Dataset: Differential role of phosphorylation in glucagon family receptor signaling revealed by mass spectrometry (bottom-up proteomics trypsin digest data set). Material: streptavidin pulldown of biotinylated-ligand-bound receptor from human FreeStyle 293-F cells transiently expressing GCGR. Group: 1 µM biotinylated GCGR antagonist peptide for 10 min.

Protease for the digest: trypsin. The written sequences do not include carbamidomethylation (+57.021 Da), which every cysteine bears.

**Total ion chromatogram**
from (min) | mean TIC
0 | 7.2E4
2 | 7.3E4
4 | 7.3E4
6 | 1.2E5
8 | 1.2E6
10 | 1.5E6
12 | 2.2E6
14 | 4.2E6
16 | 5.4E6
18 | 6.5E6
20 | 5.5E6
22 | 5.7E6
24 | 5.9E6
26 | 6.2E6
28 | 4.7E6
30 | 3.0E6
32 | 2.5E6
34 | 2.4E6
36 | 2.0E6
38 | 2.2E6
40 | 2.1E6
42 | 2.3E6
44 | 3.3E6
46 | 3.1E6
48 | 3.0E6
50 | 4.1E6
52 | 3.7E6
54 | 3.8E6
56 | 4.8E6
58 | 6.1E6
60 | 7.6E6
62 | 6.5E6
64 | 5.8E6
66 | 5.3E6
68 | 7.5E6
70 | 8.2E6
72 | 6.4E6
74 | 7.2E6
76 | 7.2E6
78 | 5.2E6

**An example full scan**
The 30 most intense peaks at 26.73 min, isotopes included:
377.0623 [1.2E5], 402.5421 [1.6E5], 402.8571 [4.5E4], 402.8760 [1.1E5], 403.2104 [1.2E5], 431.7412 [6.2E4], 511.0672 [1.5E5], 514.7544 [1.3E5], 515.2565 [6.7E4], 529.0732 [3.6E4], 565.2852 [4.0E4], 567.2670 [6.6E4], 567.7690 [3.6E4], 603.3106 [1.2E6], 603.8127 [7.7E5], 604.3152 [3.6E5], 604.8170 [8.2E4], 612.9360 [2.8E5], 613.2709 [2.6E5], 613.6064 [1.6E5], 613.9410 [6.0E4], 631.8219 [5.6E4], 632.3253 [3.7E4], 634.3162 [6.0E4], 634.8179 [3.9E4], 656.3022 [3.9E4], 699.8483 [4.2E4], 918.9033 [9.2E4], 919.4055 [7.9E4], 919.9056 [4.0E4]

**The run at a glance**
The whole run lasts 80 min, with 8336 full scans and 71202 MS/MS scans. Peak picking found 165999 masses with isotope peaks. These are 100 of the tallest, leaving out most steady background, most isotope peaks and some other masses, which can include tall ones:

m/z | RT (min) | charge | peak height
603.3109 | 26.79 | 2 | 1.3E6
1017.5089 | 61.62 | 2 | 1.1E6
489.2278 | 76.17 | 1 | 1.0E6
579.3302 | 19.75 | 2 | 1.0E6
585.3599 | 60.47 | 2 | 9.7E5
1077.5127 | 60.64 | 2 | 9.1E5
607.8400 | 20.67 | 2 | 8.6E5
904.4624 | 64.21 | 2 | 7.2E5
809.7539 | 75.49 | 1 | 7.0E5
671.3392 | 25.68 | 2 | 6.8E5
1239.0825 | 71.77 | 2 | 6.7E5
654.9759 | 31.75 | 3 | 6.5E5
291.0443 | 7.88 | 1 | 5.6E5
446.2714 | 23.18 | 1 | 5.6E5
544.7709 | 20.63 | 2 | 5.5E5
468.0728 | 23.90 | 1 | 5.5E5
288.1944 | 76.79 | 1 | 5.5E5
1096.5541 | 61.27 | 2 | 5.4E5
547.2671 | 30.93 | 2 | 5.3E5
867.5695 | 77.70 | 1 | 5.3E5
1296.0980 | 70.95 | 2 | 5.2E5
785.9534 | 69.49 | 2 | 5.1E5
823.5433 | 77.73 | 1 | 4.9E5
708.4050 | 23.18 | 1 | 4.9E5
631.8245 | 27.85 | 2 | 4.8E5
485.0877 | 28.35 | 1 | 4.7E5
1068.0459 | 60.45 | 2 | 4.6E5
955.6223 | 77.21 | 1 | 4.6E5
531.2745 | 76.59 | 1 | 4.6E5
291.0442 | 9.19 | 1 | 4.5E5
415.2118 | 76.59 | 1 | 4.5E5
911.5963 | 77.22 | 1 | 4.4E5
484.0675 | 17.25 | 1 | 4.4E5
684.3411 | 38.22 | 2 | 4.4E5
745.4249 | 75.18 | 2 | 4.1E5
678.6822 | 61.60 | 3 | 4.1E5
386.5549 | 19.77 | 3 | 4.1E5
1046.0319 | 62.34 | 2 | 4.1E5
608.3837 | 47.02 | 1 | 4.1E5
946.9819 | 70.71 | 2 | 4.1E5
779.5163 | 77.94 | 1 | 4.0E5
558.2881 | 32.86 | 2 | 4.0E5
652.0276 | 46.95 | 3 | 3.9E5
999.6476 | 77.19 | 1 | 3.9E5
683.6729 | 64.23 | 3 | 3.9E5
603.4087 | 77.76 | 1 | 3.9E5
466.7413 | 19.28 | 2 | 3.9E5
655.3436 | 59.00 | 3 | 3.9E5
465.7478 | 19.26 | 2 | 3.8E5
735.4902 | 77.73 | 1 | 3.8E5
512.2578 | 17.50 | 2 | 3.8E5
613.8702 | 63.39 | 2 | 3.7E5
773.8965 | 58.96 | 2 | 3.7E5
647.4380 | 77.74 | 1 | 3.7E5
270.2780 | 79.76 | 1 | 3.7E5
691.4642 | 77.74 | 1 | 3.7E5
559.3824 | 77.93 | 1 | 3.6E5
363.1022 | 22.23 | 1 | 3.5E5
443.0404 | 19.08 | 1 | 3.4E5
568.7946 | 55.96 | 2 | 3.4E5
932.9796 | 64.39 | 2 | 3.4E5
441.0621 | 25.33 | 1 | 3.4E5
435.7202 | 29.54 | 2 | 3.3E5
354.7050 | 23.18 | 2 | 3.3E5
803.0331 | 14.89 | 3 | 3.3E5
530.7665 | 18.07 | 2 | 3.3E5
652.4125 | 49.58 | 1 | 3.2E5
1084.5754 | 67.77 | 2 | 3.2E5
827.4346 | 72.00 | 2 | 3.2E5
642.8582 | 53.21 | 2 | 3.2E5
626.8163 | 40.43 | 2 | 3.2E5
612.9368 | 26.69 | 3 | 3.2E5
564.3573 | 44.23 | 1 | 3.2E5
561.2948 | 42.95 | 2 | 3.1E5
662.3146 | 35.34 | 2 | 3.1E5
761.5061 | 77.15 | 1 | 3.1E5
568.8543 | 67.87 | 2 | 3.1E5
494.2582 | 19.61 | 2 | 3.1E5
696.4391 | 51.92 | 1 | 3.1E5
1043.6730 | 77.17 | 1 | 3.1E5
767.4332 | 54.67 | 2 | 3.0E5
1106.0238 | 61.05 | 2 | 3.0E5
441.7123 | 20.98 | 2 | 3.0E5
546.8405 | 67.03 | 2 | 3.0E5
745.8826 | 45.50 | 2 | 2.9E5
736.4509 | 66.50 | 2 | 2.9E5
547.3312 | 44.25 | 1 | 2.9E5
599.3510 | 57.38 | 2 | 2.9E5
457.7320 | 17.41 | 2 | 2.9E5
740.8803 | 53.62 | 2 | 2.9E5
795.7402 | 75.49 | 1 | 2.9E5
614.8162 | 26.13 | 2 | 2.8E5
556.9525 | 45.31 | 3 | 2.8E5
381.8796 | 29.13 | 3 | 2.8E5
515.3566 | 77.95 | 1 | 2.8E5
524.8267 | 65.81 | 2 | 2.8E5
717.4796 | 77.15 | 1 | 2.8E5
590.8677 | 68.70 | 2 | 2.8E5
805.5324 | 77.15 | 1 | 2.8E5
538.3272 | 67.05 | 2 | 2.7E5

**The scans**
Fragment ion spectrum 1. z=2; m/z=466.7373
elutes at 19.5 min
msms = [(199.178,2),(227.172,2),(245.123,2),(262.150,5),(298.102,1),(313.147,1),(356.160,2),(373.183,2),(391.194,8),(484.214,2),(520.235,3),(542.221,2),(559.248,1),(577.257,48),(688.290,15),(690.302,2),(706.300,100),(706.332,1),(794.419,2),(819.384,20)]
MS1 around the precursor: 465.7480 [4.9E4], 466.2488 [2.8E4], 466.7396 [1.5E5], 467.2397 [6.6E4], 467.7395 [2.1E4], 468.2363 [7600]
Match: LLEGEESR (confidence 99%)
Annotated peaks: a(2) = 199.178, y(2)-NH3 = 245.123, y(2) = 262.150, y(3)-H2O = 373.183, y(3) = 391.194, y(4) = 520.235, y(5)-H2O = 559.248, y(5) = 577.257, y(6)-H2O = 688.290, y(6) = 706.300, y(7) = 819.384

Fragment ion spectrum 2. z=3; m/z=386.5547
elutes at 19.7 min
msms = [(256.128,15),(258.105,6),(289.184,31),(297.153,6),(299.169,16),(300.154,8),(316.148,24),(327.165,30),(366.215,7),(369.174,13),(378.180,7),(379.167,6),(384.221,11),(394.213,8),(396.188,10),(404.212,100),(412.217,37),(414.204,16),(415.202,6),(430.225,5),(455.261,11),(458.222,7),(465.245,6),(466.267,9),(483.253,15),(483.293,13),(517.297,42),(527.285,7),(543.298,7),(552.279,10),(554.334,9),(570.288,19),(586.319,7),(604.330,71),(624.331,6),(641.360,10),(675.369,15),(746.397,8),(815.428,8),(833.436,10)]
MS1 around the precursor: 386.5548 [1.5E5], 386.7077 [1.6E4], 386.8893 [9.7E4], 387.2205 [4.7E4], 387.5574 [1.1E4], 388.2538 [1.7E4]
Match: VKPSAASIDAAK (confidence 99%)
Annotated peaks: internal PSA = 256.128, y(3) = 289.184, internal IDA = 300.154, internal SID = 316.148, internal PSAA = 327.165, internal KPSA = 384.221, y(4) = 404.212, b(5)-NH3 = 466.267, b(5) = 483.293, y(5) = 517.297, internal PSAASI = 527.285, b(6) = 554.334, y(6)-H2O = 586.319, y(6) = 604.330, b(7)-NH3 = 624.331, b(7) = 641.360, y(7) = 675.369, y(8) = 746.397, y(9)-H2O = 815.428, y(9) = 833.436

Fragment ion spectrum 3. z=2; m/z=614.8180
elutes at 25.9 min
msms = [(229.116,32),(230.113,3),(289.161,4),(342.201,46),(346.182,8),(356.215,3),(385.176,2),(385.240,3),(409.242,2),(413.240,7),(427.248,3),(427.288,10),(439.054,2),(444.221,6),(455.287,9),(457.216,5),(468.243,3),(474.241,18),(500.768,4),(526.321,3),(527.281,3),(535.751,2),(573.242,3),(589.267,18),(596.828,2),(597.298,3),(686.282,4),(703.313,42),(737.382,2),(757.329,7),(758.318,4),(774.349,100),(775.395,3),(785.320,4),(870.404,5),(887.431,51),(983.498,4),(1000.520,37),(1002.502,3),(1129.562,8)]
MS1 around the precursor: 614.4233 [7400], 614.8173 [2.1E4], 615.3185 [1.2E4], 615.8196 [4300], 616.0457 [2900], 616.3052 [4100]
Match: VEIIANDQGNR (confidence 65%) / VEILANDQGNR (confidence 30%)
These differ only by I and L, which have the same mass.
Annotated peaks (first sequence): b(2) = 229.116, y(2) = 289.161, b(3) = 342.201, y(3) = 346.182, internal EII = 356.215, a(4) = 427.288, y(8)^2+ = 444.221, b(4) = 455.287, y(4)-NH3 = 457.216, y(4) = 474.241, y(9)^2+ = 500.768, b(5) = 526.321, y(5) = 589.267, y(6)-NH3 = 686.282, y(6) = 703.313, b(7)-H2O = 737.382, y(7)-NH3 = 757.329, y(7) = 774.349, y(8)-NH3 = 870.404, y(8) = 887.431, y(9)-NH3 = 983.498, y(9) = 1000.520, y(10) = 1129.562

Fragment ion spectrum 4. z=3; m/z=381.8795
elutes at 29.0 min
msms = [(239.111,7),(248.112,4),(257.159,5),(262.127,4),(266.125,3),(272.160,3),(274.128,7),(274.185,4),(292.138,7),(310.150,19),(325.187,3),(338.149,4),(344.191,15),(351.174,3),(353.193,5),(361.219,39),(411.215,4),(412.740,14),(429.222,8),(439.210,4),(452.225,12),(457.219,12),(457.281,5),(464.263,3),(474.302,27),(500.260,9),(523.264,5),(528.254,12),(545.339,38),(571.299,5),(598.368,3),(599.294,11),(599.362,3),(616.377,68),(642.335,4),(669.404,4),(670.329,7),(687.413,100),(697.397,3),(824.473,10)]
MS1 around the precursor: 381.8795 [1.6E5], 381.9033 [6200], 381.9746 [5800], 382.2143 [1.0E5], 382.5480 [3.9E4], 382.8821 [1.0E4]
Match: FATHAAALSVR (confidence 99%)
Annotated peaks: y(2)-NH3 = 257.159, internal ALS = 272.160, y(2) = 274.185, internal ATH-H2O = 292.138, internal ATH = 310.150, y(3)-NH3 = 344.191, internal HAAA = 351.174, y(3) = 361.219, y(8)^2+ = 412.740, a(4) = 429.222, b(4)-H2O = 439.210, b(4) = 457.219, y(4)-NH3 = 457.281, y(4) = 474.302, a(5) = 500.260, b(5) = 528.254, y(5) = 545.339, a(6) = 571.299, y(6)-H2O = 598.368, b(6) = 599.294, y(6) = 616.377, a(7) = 642.335, y(7)-H2O = 669.404, b(7) = 670.329, y(7) = 687.413, y(8) = 824.473

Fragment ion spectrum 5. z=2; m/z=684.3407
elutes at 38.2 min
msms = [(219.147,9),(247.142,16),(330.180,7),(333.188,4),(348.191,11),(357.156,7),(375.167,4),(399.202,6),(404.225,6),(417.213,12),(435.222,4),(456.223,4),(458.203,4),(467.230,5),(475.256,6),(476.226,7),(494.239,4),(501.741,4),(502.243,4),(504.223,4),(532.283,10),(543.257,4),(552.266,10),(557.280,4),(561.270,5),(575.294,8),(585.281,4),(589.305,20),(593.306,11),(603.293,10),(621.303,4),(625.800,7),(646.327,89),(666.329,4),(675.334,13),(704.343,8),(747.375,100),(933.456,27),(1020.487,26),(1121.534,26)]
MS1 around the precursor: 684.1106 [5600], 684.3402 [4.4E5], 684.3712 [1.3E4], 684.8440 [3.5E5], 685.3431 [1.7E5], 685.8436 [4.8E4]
Match: VFTSWTGGGAAASR (confidence 99%)
Annotated peaks: a(2) = 219.147, b(2) = 247.142, b(3)-H2O = 330.180, y(3) = 333.188, b(3) = 348.191, internal TSW-H2O = 357.156, internal TSW = 375.167, y(4) = 404.225, b(4)-H2O = 417.213, b(4) = 435.222, y(10)^2+ = 467.230, y(11)-H2O^2+ = 501.741, y(11)-H2O^2+ 13C = 502.243, y(6) = 532.283, y(12)-H2O^2+ = 552.266, y(12)^2+ = 561.270, y(7) = 589.305, a(5) = 593.306, b(5)-H2O = 603.293, b(5) = 621.303, y(13)-H2O^2+ = 625.800, y(8) = 646.327, parent-H2O^2+ = 675.334, b(6)-H2O = 704.343, y(9) = 747.375, y(10) = 933.456, y(11) = 1020.487, y(12) = 1121.534

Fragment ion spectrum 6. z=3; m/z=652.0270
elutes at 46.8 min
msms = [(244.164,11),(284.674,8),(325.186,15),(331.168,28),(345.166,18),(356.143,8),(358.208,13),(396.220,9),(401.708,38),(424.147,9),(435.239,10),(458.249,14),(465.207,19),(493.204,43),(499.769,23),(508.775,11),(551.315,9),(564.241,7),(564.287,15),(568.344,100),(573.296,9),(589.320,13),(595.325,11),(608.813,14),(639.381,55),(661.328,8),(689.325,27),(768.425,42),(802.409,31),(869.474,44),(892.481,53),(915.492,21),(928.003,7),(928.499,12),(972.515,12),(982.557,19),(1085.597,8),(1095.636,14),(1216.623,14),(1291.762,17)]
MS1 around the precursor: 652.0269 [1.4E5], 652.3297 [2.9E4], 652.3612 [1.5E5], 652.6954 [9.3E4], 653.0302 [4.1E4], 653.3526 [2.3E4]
Match: VAPEEHPVLLTEAPLNPK (confidence 98%)
Annotated peaks: y(2) = 244.164, y(5)^2+ = 284.674, internal PLN = 325.186, internal PEE = 356.143, y(3) = 358.208, y(8)^2+ = 435.239, internal PEEH = 493.204, y(5)-NH3 = 551.315, y(5) = 568.344, y(16)^3+ = 595.325, y(6) = 639.381, internal PEEHPV = 689.325, y(7) = 768.425, y(8) = 869.474, y(16)^2+ = 892.481, y(17)^2+ = 928.003, y(17)^2+ 13C = 928.499, b(9) = 972.515, y(9) = 982.557, b(10) = 1085.597, y(10) = 1095.636, y(12) = 1291.762

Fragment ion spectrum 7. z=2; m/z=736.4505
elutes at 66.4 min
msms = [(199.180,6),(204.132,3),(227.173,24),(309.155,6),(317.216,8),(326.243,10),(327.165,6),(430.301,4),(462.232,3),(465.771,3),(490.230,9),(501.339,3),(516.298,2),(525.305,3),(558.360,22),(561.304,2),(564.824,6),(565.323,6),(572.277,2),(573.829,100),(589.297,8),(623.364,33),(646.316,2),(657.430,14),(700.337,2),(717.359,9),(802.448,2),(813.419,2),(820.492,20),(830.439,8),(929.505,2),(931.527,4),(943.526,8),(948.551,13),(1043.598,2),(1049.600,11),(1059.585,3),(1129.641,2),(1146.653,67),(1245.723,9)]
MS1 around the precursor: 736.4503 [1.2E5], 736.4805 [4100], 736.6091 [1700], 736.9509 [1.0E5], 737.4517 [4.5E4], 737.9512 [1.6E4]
Match: LLVPTQYVGAIIGK (confidence 99%)
Annotated peaks: a(2) = 199.180, y(2) = 204.132, b(2) = 227.173, internal PTQ-H2O = 309.155, y(3) = 317.216, b(3) = 326.243, internal PTQ = 327.165, y(4) = 430.301, internal PTQY = 490.230, y(5) = 501.339, y(10)-H2O^2+ = 516.298, y(10)^2+ = 525.305, y(6) = 558.360, y(11)-H2O^2+ = 564.824, y(11)-NH3^2+ = 565.323, y(11)^2+ = 573.829, internal PTQYV = 589.297, y(12)^2+ = 623.364, internal PTQYVG = 646.316, y(7) = 657.430, y(8) = 820.492, y(9)-NH3 = 931.527, y(9) = 948.551, y(10) = 1049.600, y(11) = 1146.653, y(12) = 1245.723

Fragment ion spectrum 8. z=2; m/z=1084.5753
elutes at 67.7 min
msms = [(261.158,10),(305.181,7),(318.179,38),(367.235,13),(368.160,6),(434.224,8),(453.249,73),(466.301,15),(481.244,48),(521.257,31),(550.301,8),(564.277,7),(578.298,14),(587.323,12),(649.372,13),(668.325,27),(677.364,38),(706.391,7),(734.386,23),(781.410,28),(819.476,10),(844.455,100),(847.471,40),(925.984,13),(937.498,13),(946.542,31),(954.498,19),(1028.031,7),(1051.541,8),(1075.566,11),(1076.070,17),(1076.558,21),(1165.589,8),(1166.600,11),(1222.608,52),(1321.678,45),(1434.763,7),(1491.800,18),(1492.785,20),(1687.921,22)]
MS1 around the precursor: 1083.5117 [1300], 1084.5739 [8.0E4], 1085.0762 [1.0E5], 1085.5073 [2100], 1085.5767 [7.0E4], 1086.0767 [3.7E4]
Match: IFGYPVGIVGNNGVLFSESAK (confidence 99%)
Annotated peaks: b(2) = 261.158, y(3) = 305.181, b(3) = 318.179, internal PVGI = 367.235, internal FGY = 368.160, y(4) = 434.224, a(4) = 453.249, internal PVGIV = 466.301, b(4) = 481.244, y(5) = 521.257, a(5) = 550.301, b(5) = 578.298, a(6) = 649.372, y(6) = 668.325, b(6) = 677.364, a(7) = 706.391, b(7) = 734.386, y(7) = 781.410, a(8) = 819.476, y(17)^2+ = 844.455, b(8) = 847.471, y(18)^2+ = 925.984, y(9) = 937.498, b(9) = 946.542, y(19)^2+ = 954.498, y(20)^2+ = 1028.031, y(10) = 1051.541, parent-H2O^2+ = 1075.566, parent-NH3^2+ = 1076.070, y(11) = 1165.589, y(11) 13C = 1166.600, y(12) = 1222.608, y(13) = 1321.678, y(14) = 1434.763

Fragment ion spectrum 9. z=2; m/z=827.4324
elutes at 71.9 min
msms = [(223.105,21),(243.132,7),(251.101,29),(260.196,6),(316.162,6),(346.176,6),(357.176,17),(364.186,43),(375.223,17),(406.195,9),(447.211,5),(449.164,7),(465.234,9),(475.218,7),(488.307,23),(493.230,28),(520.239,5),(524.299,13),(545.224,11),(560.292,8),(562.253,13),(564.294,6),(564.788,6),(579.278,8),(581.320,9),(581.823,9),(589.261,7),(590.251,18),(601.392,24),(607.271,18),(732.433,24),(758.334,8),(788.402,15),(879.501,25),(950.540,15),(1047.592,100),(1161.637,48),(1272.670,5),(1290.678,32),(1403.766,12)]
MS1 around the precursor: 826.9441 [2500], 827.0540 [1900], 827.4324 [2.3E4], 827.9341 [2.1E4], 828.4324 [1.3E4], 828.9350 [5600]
Match: SYLENPAFMLLDLK (confidence 99%)
Annotated peaks: a(2) = 223.105, internal LE = 243.132, b(2) = 251.101, y(2) = 260.196, b(3)-H2O = 346.176, internal LEN = 357.176, b(3) = 364.186, y(3) = 375.223, internal YLE = 406.195, a(4) = 465.234, b(4)-H2O = 475.218, y(4) = 488.307, b(4) = 493.230, internal YLEN = 520.239, y(9)^2+ = 524.299, internal PAFML = 560.292, a(5) = 579.278, y(10)^2+ = 581.320, y(10)^2+ 13C = 581.823, b(5)-H2O = 589.261, b(5)-NH3 = 590.251, y(5) = 601.392, b(5) = 607.271, y(6) = 732.433, b(7)-NH3 = 758.334, y(7) = 879.501, y(8) = 950.540, y(9) = 1047.592, y(10) = 1161.637, y(11)-H2O = 1272.670, y(11) = 1290.678, y(12) = 1403.766

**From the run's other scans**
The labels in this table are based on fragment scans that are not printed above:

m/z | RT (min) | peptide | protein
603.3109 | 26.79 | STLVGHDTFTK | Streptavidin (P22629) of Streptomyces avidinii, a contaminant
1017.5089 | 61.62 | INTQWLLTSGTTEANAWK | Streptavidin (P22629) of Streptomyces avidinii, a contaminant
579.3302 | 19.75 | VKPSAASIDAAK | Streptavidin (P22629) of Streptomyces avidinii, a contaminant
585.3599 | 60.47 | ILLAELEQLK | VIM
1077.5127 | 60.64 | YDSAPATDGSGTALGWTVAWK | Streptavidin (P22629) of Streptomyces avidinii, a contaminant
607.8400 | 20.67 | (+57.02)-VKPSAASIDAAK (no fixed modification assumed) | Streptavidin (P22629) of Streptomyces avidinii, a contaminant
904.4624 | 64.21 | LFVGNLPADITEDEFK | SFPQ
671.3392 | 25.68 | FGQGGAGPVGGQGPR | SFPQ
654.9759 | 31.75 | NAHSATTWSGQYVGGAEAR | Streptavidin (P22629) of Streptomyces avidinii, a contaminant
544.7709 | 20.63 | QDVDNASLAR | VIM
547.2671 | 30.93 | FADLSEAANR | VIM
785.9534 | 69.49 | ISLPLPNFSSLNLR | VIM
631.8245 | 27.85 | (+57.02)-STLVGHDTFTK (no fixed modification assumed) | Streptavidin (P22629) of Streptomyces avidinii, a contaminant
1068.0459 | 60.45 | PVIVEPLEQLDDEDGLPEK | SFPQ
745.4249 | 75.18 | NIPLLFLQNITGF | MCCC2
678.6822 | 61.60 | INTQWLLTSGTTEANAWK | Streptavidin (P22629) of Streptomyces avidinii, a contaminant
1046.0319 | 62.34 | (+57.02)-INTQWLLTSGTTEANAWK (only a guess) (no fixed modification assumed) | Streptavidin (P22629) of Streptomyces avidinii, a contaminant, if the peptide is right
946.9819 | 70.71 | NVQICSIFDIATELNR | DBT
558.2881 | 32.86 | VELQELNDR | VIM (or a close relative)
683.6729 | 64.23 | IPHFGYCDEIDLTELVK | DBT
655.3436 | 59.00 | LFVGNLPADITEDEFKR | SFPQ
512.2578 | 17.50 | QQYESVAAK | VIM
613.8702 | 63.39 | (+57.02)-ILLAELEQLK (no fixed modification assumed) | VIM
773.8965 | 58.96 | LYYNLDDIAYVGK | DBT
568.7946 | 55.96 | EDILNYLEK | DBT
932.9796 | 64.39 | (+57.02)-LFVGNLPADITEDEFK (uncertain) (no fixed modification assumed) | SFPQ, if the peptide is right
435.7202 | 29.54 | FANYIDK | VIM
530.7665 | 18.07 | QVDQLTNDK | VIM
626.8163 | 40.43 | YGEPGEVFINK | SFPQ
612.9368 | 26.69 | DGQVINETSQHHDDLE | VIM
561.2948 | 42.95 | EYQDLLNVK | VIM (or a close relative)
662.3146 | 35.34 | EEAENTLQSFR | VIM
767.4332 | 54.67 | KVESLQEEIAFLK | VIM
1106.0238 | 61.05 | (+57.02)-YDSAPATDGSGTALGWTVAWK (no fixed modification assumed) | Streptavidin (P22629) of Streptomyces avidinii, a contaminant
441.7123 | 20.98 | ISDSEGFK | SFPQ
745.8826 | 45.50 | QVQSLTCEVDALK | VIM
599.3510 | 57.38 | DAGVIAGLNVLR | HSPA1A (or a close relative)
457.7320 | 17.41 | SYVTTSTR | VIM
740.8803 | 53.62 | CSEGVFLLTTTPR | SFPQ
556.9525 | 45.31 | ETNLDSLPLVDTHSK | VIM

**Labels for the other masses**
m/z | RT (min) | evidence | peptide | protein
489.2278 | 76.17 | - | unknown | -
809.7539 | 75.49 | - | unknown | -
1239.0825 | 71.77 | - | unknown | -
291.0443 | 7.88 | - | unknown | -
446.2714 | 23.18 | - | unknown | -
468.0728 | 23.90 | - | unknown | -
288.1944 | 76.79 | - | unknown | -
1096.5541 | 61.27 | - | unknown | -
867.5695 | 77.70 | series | probably a PEG-type polymer or detergent, one of a series 44.026 Da apart in neutral mass | -
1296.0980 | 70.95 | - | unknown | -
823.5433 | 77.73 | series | probably a PEG-type polymer or detergent, one of a series 44.026 Da apart in neutral mass | -
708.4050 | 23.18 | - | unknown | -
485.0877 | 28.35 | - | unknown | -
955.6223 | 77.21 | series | probably a PEG-type polymer or detergent, one of a series 44.026 Da apart in neutral mass | -
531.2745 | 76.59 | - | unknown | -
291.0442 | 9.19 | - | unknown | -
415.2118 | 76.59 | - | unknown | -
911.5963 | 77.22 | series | probably a PEG-type polymer or detergent, one of a series 44.026 Da apart in neutral mass | -
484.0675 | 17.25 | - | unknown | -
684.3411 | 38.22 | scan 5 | VFTSWTGGGAAASR | Protease 1 (P15636) of Achromobacter lyticus, a contaminant
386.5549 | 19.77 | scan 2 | VKPSAASIDAAK | Streptavidin (P22629) of Streptomyces avidinii, a contaminant
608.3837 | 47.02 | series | probably a PEG-type polymer or detergent, one of a series 44.026 Da apart in neutral mass | -
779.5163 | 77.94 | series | probably a PEG-type polymer or detergent, one of a series 44.026 Da apart in neutral mass | -
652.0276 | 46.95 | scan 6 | VAPEEHPVLLTEAPLNPK | ACTB (or a close relative)
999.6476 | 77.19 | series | probably a PEG-type polymer or detergent, one of a series 44.026 Da apart in neutral mass | -
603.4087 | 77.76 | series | probably a PEG-type polymer or detergent, one of a series 44.026 Da apart in neutral mass | -
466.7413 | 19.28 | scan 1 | LLEGEESR | VIM (or a close relative)
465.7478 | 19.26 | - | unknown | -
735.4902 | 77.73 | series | probably a PEG-type polymer or detergent, one of a series 44.026 Da apart in neutral mass | -
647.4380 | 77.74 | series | probably a PEG-type polymer or detergent, one of a series 44.026 Da apart in neutral mass | -
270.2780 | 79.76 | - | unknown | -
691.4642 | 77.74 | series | probably a PEG-type polymer or detergent, one of a series 44.026 Da apart in neutral mass | -
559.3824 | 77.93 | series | probably a PEG-type polymer or detergent, one of a series 44.026 Da apart in neutral mass | -
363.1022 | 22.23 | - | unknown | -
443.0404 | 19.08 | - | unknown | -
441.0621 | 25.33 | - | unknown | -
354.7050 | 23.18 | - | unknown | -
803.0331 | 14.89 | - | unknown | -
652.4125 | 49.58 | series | probably a PEG-type polymer or detergent, one of a series 44.026 Da apart in neutral mass | -
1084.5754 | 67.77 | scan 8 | IFGYPVGIVGNNGVLFSESAK | MCCC2
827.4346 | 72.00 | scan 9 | SYLENPAFMLLDLK | DBT
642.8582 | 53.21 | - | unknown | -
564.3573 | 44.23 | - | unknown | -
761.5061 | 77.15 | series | probably a PEG-type polymer or detergent, one of a series 44.026 Da apart in neutral mass | -
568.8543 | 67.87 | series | probably a PEG-type polymer or detergent, one of a series 44.026 Da apart in neutral mass | -
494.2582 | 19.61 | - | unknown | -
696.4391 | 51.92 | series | probably a PEG-type polymer or detergent, one of a series 44.026 Da apart in neutral mass | -
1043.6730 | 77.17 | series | probably a PEG-type polymer or detergent, one of a series 44.026 Da apart in neutral mass | -
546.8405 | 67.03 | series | probably a PEG-type polymer or detergent, one of a series 44.026 Da apart in neutral mass | -
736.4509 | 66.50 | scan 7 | LLVPTQYVGAIIGK | IGF2BP1
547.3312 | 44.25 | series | probably a PEG-type polymer or detergent, one of a series 44.026 Da apart in neutral mass | -
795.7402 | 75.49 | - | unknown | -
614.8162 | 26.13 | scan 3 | VEIIANDQGNR (I or L uncertain) | HSPA1A (or a close relative)
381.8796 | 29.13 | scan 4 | FATHAAALSVR | SFPQ
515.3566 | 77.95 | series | probably a PEG-type polymer or detergent, one of a series 44.026 Da apart in neutral mass | -
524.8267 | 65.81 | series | probably a PEG-type polymer or detergent, one of a series 44.026 Da apart in neutral mass | -
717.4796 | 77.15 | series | probably a PEG-type polymer or detergent, one of a series 44.026 Da apart in neutral mass | -
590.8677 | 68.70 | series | probably a PEG-type polymer or detergent, one of a series 44.026 Da apart in neutral mass | -
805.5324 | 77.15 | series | probably a PEG-type polymer or detergent, one of a series 44.026 Da apart in neutral mass | -
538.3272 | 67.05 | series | probably a PEG-type polymer or detergent, one of a series 44.026 Da apart in neutral mass | -

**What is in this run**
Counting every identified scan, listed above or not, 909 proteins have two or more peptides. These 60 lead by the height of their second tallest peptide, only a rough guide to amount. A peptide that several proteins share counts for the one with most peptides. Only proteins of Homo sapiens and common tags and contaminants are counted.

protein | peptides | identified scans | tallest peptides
Streptavidin (P22629, Streptomyces avidinii), a common contaminant | 53 | 542 | 1.3E6 1.1E6 1.0E6
Splicing factor, proline- and glutamine-rich (SFPQ, P23246) | 66 | 665 | 7.2E5 6.8E5 5.3E5
Vimentin (VIM, P08670) | 71 | 681 | 9.7E5 5.5E5 5.3E5
Lipoamide acyltransferase component of branched-chain alpha-keto acid dehydrogenase complex, mitochondrial (DBT, P11182) | 40 | 395 | 4.1E5 3.9E5 3.7E5
Protease 1 (P15636, Achromobacter lyticus), a common contaminant | 34 | 191 | 4.4E5 3.3E5 2.6E5
Methylcrotonoyl-CoA carboxylase beta chain, mitochondrial (MCCC2, Q9HCC0) | 82 | 542 | 4.1E5 3.2E5 2.6E5
Heat shock 70 kDa protein 1A (HSPA1A, P0DMV8) | 74 | 459 | 3.2E5 2.9E5 2.8E5
Actin, cytoplasmic 1 (ACTB, P60709) | 44 | 271 | 3.9E5 2.9E5 2.6E5
Non-POU domain-containing octamer-binding protein (NONO, Q15233) | 43 | 306 | 3.0E5 2.8E5 2.3E5
Insulin-like growth factor 2 mRNA-binding protein 1 (IGF2BP1, Q9NZI8) | 39 | 257 | 2.9E5 2.1E5 2.1E5
Tubulin alpha-1A chain (TUBA1A, Q71U36) (or a close relative) | 46 | 234 | 2.4E5 2.1E5 2.1E5
Polyadenylate-binding protein 1 (PABPC1, P11940) | 49 | 273 | 2.3E5 1.9E5 1.5E5
Tubulin beta chain (TUBB, P07437) | 47 | 272 | 2.0E5 1.8E5 1.4E5
Propionyl-CoA carboxylase beta chain, mitochondrial (PCCB, P05166) | 39 | 259 | 2.0E5 1.8E5 1.7E5
Heterogeneous nuclear ribonucleoprotein A1 (HNRNPA1, P09651) (or a close relative) | 28 | 175 | 2.5E5 1.8E5 1.3E5
Heterogeneous nuclear ribonucleoproteins A2/B1 (HNRNPA2B1, P22626) | 20 | 148 | 2.3E5 1.8E5 1.7E5
Heterogeneous nuclear ribonucleoproteins C1/C2 (HNRNPC, P07910) | 19 | 103 | 2.4E5 1.7E5 1.4E5
Heterogeneous nuclear ribonucleoprotein M (HNRNPM, P52272) | 50 | 194 | 2.3E5 1.6E5 1.0E5
Replication protein A 70 kDa DNA-binding subunit (RPA1, P27694) | 56 | 248 | 1.5E5 1.5E5 1.4E5
Polypyrimidine tract-binding protein 1 (PTBP1, P26599) | 37 | 201 | 2.1E5 1.5E5 1.0E5
Histone H2AX (H2AX, P16104) (or a close relative) | 12 | 41 | 1.6E5 1.5E5 5.4E4
Insulin-like growth factor 2 mRNA-binding protein 3 (IGF2BP3, O00425) | 30 | 143 | 1.4E5 1.3E5 1.0E5
Ras GTPase-activating protein-binding protein 2 (G3BP2, Q9UN86) | 23 | 124 | 1.4E5 1.2E5 5.7E4
X-ray repair cross-complementing protein 6 (XRCC6, P12956) | 29 | 82 | 1.8E5 1.2E5 2.8E4
Small ribosomal subunit protein eS7 (RPS7, P62081) | 9 | 39 | 1.5E5 1.2E5 5.8E4
Replication protein A 32 kDa subunit (RPA2, P15927) | 24 | 150 | 1.3E5 1.1E5 9.7E4
Histone H2B type 1-D (H2BC5, P58876) (or a close relative) | 7 | 29 | 1.8E5 1.1E5 3.7E4
Dihydrolipoyllysine-residue acetyltransferase component of pyruvate dehydrogenase complex, mitochondrial (DLAT, P10515) | 30 | 147 | 1.1E5 1.0E5 9.9E4
ADP/ATP translocase 2 (SLC25A5, P05141) | 27 | 101 | 1.1E5 1.0E5 9.6E4
Replication protein A 14 kDa subunit (RPA3, P35244) | 9 | 45 | 1.5E5 1.0E5 4.8E4
Acetyl-CoA carboxylase 1 (ACACA, Q13085) | 157 | 605 | 1.9E5 9.8E4 7.7E4
RNA-binding protein 14 (RBM14, Q96PK6) | 50 | 191 | 1.0E5 9.8E4 9.6E4
THO complex subunit 4 (ALYREF, Q86V81) | 15 | 66 | 1.3E5 9.4E4 6.5E4
Ras GTPase-activating protein-binding protein 1 (G3BP1, Q13283) | 24 | 183 | 1.4E5 9.3E4 5.4E4
Small ribosomal subunit protein uS15 (RPS13, P62277) | 7 | 32 | 1.2E5 8.9E4 3.0E4
Single-stranded DNA-binding protein, mitochondrial (SSBP1, Q04837) | 13 | 70 | 1.5E5 8.5E4 5.4E4
Large ribosomal subunit protein uL14 (RPL23, P62829) | 9 | 85 | 2.0E5 8.3E4 7.1E4
Tubulin alpha-1B chain (TUBA1B, P68363) (or a close relative) | 2 | 24 | 8.8E4 8.3E4
Elongation factor 1-alpha 1 (EEF1A1, P68104) (or a close relative) | 26 | 116 | 1.2E5 8.2E4 6.5E4
Caprin-1 (CAPRIN1, Q14444) | 19 | 58 | 9.6E4 7.5E4 6.1E4
Polyadenylate-binding protein 4 (PABPC4, Q13310) | 20 | 71 | 8.7E4 7.0E4 4.9E4
Small ribosomal subunit protein eS4, X isoform (RPS4X, P62701) | 19 | 80 | 6.9E4 6.4E4 4.3E4
Large ribosomal subunit protein eL22 (RPL22, P35268) | 6 | 25 | 8.5E4 6.4E4 2.8E4
Small ribosomal subunit protein eS25 (RPS25, P62851) | 4 | 15 | 6.7E4 6.1E4 6.0E4
Heterogeneous nuclear ribonucleoprotein A3 (HNRNPA3, P51991) | 16 | 66 | 6.8E4 6.0E4 4.5E4
Small ribosomal subunit protein uS13 (RPS18, P62269) | 11 | 44 | 6.5E4 5.9E4 5.8E4
Large ribosomal subunit protein eL31 (RPL31, P62899) | 6 | 23 | 6.0E4 5.9E4 2.4E4
Interleukin enhancer-binding factor 2 (ILF2, Q12905) | 28 | 136 | 8.1E4 5.8E4 5.5E4
Y-box-binding protein 1 (YBX1, P67809) | 14 | 78 | 9.2E4 5.8E4 4.6E4
RNA-binding protein EWS (EWSR1, Q01844) | 12 | 44 | 6.9E4 5.7E4 1.8E4
Prohibitin 1 (PHB1, P35232) | 20 | 72 | 5.8E4 5.5E4 2.9E4
Large ribosomal subunit protein eL38 (RPL38, P63173) | 3 | 30 | 2.3E5 5.4E4 3.1E4
Transcription factor A, mitochondrial (TFAM, Q00059) | 11 | 37 | 6.2E4 5.1E4 5.1E4
Small ribosomal subunit protein eS19 (RPS19, P39019) | 11 | 41 | 6.9E4 5.0E4 4.7E4
Small ribosomal subunit protein eS1 (RPS3A, P61247) | 12 | 37 | 6.1E4 5.0E4 3.1E4
Interleukin enhancer-binding factor 3 (ILF3, Q12906) | 42 | 156 | 8.7E4 4.9E4 4.7E4
Probable ATP-dependent RNA helicase DDX5 (DDX5, P17844) | 33 | 81 | 4.9E4 4.9E4 4.2E4
Histone H4 (H4C1, P62805) | 5 | 17 | 6.1E4 4.9E4 2.6E4
Y-box-binding protein 3 (YBX3, P16989) | 19 | 84 | 7.3E4 4.8E4 4.3E4
Small ribosomal subunit protein uS12 (RPS23, P62266) | 7 | 39 | 5.7E4 4.8E4 3.4E4